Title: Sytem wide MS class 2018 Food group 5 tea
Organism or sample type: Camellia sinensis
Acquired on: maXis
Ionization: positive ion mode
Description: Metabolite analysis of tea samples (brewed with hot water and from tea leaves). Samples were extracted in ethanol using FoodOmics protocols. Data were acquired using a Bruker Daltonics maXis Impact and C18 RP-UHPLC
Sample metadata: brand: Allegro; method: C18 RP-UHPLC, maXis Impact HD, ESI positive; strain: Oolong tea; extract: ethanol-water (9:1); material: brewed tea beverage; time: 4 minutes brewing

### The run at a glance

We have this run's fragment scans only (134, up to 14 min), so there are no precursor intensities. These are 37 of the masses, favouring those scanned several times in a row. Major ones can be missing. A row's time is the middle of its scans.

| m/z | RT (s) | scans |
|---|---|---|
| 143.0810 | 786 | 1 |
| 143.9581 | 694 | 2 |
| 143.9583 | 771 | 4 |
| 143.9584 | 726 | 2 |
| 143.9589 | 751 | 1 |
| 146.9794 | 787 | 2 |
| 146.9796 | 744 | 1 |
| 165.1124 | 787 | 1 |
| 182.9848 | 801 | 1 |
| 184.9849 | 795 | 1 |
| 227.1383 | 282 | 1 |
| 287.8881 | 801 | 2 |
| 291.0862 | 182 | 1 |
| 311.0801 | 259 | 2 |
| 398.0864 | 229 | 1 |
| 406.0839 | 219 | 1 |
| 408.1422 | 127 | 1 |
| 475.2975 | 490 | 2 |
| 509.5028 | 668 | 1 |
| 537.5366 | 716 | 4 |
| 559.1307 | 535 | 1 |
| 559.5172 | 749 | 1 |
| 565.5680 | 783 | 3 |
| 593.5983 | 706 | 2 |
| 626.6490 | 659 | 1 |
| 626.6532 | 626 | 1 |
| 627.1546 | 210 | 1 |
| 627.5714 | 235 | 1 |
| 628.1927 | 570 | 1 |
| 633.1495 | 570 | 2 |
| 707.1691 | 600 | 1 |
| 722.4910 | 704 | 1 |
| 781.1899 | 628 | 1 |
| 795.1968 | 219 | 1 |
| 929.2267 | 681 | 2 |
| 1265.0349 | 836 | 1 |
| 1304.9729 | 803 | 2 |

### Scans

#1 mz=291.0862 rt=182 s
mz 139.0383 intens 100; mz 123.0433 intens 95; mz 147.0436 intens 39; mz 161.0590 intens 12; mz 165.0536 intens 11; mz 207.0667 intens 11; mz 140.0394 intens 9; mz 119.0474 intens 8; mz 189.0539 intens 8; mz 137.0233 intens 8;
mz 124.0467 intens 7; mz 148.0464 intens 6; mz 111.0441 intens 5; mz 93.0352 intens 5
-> Putatively epicatechin (C15H14O6, [M+H]+): Oc1cc(O)c2c(c1)OC(c1ccc(O)c(O)c1)C(O)C2 The isomer 3`,4,4`,5,7-Pentahydroxyflavan (Oc1cc(O)c2c(c1)OC(c1ccc(O)c(O)c1)CC2O) fits about as well. (Flavonoids).
Peak assignments:
  m/z 111.0441 C6H7O2+
  m/z 123.0433 C7H7O2+
  m/z 137.0233 C7H5O3+
  m/z 139.0383 C7H7O3+
  m/z 147.0436 C9H7O2+
  m/z 161.0590 C10H9O2+
  m/z 165.0536 C9H9O3+
  m/z 189.0539 C11H9O3+

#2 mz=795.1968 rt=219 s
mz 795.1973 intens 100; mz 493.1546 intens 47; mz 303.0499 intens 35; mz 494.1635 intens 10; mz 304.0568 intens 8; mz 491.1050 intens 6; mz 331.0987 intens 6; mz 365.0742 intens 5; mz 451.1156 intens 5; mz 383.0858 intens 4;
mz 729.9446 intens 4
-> Likely formula C33H40O21 ([M+Na]+, ion C33H40NaO21+). Class: Flavonoids.
Peak assignments:
  m/z 303.0499 C15H11O7+
  m/z 331.0987 C12H20NaO9+
  m/z 494.1635 C20H30O14+•
  m/z 795.1973 precursor
Possible structures for C33H40O21 [M+Na]+ (probability):
  quercetin-3-O-glc-1-3-rham-1-6-glucoside, CC1OC(OCC2OC(Oc3c(-c4ccc(O)c(O)c4)oc4cc(O)cc(O)c4c3=O)C(O)C(O)C2O)C(O)C(OC2OC(CO)C(O)C(O)C2O)C1O 11%
  Quercetin 3-O-glucosylrutinoside, CC1OC(OCC2OC(Oc3c(-c4ccc(O)c(O)c4)oc4cc(O)cc(O)c4c3=O)C(O)C(O)C2O)C(O)C(O)C1OC1OC(CO)C(O)C(O)C1O 4%
  not listed 85%

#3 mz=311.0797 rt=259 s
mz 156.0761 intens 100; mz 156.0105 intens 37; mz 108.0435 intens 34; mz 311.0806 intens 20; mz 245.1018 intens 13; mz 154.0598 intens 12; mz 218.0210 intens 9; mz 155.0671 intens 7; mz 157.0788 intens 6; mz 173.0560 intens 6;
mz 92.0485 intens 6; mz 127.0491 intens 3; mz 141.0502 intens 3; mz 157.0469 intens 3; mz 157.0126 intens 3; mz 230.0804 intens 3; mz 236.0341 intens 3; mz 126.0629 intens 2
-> [M+H]+ of C12H14N4O4S, probably Sulfadimethoxine, COc1cc(NS(=O)(=O)c2ccc(N)cc2)nc(OC)n1.
Peak assignments:
  m/z 92.0485 C6H6N+
  m/z 108.0435 C6H6NO+
  m/z 154.0598 C6H8N3O2+
  m/z 156.0105 C6H6NO2S+
  m/z 156.0761 C6H10N3O2+
  m/z 173.0560 C6H9N2O4+
  m/z 245.1018 C12H13N4O2+ (loss of H2O2S)
  m/z 311.0806 precursor
Possible structures for C12H14N4O4S [M+H]+ (probability):
  Sulfadimethoxine, COc1cc(NS(=O)(=O)c2ccc(N)cc2)nc(OC)n1 79%
  sulphamoprine, COc1cc(OC)nc(NS(=O)(=O)c2ccc(N)cc2)n1 9%
  Sulfadoxine, COc1ncnc(NS(=O)(=O)c2ccc(N)cc2)c1OC 5%
  not listed 7%

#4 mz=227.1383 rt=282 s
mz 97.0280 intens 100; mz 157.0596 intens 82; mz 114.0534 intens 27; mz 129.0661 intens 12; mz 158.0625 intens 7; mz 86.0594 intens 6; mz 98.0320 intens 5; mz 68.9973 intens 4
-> [M+H]+ of C11H18N2O3; best candidate, uncertain: pentobarbital, CCCC(C)C1(CC)C(=O)NC(=O)NC1=O. Class: Azolidines.
Peak assignments:
  m/z 86.0594 C4H8NO+
  m/z 97.0280 C5H5O2+
  m/z 129.0661 C5H9N2O2+ (loss of C6H10O)
  m/z 157.0596 C6H9N2O3+ (loss of C5H10)
Possible structures for C11H18N2O3 [M+H]+ (probability):
  pentobarbital, CCCC(C)C1(CC)C(=O)NC(=O)NC1=O 58%
  5-ethyl-5-pentan-3-yl-1,3-diazinane-2,4,6-trione, CCC(CC)C1(CC)C(=O)NC(=O)NC1=O 6%
  Amobarbital, CCC1(CCC(C)C)C(=O)N=C(O)NC1=O 6%
  5-ethyl-1-pentan-2-yl-1,3-diazinane-2,4,6-trione, CCCC(C)N1C(=O)NC(=O)C(CC)C1=O 5%
  not listed 25%

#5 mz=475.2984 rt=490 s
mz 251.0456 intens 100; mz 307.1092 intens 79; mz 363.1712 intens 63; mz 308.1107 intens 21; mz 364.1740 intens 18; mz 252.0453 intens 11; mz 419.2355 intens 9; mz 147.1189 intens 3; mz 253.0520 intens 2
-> Likely formula C28H43O4P ([M+H]+, ion C28H44O4P+). Class: Organic phosphoric acids and derivatives.
Peak assignments:
  m/z 251.0456 C12H12O4P+
  m/z 307.1092 C16H20O4P+
  m/z 363.1712 C20H28O4P+
  m/z 419.2355 C24H36O4P+ (loss of C4H8)

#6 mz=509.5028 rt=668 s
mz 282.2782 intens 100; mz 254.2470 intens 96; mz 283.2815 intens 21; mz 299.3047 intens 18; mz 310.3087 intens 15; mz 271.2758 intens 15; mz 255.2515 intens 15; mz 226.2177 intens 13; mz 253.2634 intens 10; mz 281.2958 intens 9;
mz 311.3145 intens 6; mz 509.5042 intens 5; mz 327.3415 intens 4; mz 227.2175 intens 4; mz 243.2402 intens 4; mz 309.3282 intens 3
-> [M+H]+ of C32H64N2O2; a weak lead is N-[2-(tetradecanoylamino)ethyl]hexadecanamide, CCCCCCCCCCCCCCCC(=O)NCCNC(=O)CCCCCCCCCCCCC or something close to it. Class: Fatty Acyls.
Peak assignments:
  m/z 226.2177 C14H28NO+
  m/z 253.2634 C16H33N2+
  m/z 254.2470 C16H32NO+
  m/z 271.2758 C16H35N2O+
  m/z 281.2958 C18H37N2+
  m/z 282.2782 C18H36NO+
  m/z 299.3047 C18H39N2O+
  m/z 310.3087 C20H40NO+
  m/z 509.5042 precursor

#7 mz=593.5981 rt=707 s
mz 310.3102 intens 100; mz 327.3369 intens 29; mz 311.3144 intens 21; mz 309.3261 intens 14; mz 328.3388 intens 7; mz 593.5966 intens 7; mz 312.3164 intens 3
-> Likely CCCCCCCCCCCCCCCCCC(=O)NCCNC(=O)CCCCCCCCCCCCCCCCC or a close isomer (C38H76N2O2, [M+H]+). Class: Fatty Acyls.
Peak assignments:
  m/z 309.3261 C20H41N2+
  m/z 310.3102 C20H40NO+
  m/z 327.3369 C20H43N2O+
  m/z 593.5966 precursor

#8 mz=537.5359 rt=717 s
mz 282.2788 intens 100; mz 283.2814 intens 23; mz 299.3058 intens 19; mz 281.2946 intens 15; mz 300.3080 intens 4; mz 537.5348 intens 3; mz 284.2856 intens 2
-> [M+H]+ of C34H68N2O2; a weak lead is N-[2-(hexadecanoylamino)ethyl]hexadecanamide, CCCCCCCCCCCCCCCC(=O)NCCNC(=O)CCCCCCCCCCCCCCC or something close to it. Class: Fatty Acyls.
Peak assignments:
  m/z 281.2946 C18H37N2+
  m/z 282.2788 C18H36NO+
  m/z 299.3058 C18H39N2O+
  m/z 537.5348 precursor

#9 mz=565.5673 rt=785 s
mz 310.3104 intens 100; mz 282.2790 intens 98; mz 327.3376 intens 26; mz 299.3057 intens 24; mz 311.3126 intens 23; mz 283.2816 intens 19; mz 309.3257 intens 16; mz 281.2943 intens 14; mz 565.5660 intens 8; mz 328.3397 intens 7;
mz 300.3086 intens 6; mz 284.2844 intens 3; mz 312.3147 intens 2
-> Likely N-[2-(hexadecanoylamino)ethyl]octadecanamide, CCCCCCCCCCCCCCCCCC(=O)NCCNC(=O)CCCCCCCCCCCCCCC or a close isomer (C36H72N2O2, [M+H]+). Class: Fatty Acyls.
Peak assignments:
  m/z 281.2943 C18H37N2+
  m/z 282.2790 C18H36NO+
  m/z 299.3057 C18H39N2O+
  m/z 309.3257 C20H41N2+
  m/z 310.3104 C20H40NO+
  m/z 327.3376 C20H43N2O+
  m/z 565.5660 precursor

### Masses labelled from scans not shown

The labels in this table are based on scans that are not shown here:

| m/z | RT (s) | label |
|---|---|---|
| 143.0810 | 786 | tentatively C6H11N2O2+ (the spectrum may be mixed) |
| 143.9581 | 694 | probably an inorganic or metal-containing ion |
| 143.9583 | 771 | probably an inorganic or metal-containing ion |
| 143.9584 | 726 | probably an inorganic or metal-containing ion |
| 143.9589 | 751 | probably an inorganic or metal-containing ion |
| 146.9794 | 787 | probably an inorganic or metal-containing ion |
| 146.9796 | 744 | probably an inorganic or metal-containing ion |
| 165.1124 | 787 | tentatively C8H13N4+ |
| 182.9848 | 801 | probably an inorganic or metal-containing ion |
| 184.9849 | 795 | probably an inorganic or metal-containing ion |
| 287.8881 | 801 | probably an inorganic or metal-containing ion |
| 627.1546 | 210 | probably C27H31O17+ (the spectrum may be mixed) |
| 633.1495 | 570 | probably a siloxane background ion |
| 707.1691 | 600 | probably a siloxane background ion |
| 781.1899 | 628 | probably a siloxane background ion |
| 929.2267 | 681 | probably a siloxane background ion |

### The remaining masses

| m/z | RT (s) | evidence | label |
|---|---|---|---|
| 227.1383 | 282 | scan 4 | tentatively pentobarbital, C11H18N2O3 [M+H]+ |
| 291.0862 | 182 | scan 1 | putatively epicatechin or an isomer, C15H14O6 [M+H]+ |
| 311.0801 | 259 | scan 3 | likely Sulfadimethoxine, C12H14N4O4S [M+H]+, often an added standard |
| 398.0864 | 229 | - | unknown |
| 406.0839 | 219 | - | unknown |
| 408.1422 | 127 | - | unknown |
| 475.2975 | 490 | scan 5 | probably C28H43O4P [M+H]+ |
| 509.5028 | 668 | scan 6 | tentatively N-[2-(tetradecanoylamino)ethyl]hexadecanamide or an isomer, C32H64N2O2 [M+H]+, usually a lab contaminant |
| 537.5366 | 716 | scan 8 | tentatively N-[2-(hexadecanoylamino)ethyl]hexadecanamide or an isomer, C34H68N2O2 [M+H]+, usually a lab contaminant |
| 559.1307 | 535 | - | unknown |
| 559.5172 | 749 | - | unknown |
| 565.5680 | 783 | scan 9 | likely N-[2-(hexadecanoylamino)ethyl]octadecanamide or an isomer, C36H72N2O2 [M+H]+, usually a lab contaminant |
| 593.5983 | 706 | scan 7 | likely CCCCCCCCCCCCCCCCCC(=O)NCCNC(=O)CCCCCCCCCCCCCCCCC or an isomer, C38H76N2O2 [M+H]+, usually a lab contaminant |
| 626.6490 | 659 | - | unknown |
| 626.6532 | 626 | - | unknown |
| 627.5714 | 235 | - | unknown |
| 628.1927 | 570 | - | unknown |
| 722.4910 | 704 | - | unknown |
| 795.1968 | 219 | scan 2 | probably C33H40O21 [M+Na]+ |
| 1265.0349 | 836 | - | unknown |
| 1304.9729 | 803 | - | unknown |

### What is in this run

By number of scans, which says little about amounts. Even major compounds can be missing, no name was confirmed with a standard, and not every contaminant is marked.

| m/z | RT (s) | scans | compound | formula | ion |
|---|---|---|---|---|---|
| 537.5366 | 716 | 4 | tentatively N-[2-(hexadecanoylamino)ethyl]hexadecanamide or an isomer, usually a lab contaminant | C34H68N2O2 | [M+H]+ |
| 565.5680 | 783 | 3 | likely N-[2-(hexadecanoylamino)ethyl]octadecanamide or an isomer, usually a lab contaminant | C36H72N2O2 | [M+H]+ |
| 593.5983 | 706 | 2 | likely CCCCCCCCCCCCCCCCCC(=O)NCCNC(=O)CCCCCCCCCCCCCCCCC or an isomer, usually a lab contaminant | C38H76N2O2 | [M+H]+ |
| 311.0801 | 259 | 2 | likely Sulfadimethoxine, often an added standard | C12H14N4O4S | [M+H]+ |
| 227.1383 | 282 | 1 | tentatively pentobarbital | C11H18N2O3 | [M+H]+ |
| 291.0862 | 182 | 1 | putatively epicatechin or an isomer | C15H14O6 | [M+H]+ |
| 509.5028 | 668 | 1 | tentatively N-[2-(tetradecanoylamino)ethyl]hexadecanamide or an isomer, usually a lab contaminant | C32H64N2O2 | [M+H]+ |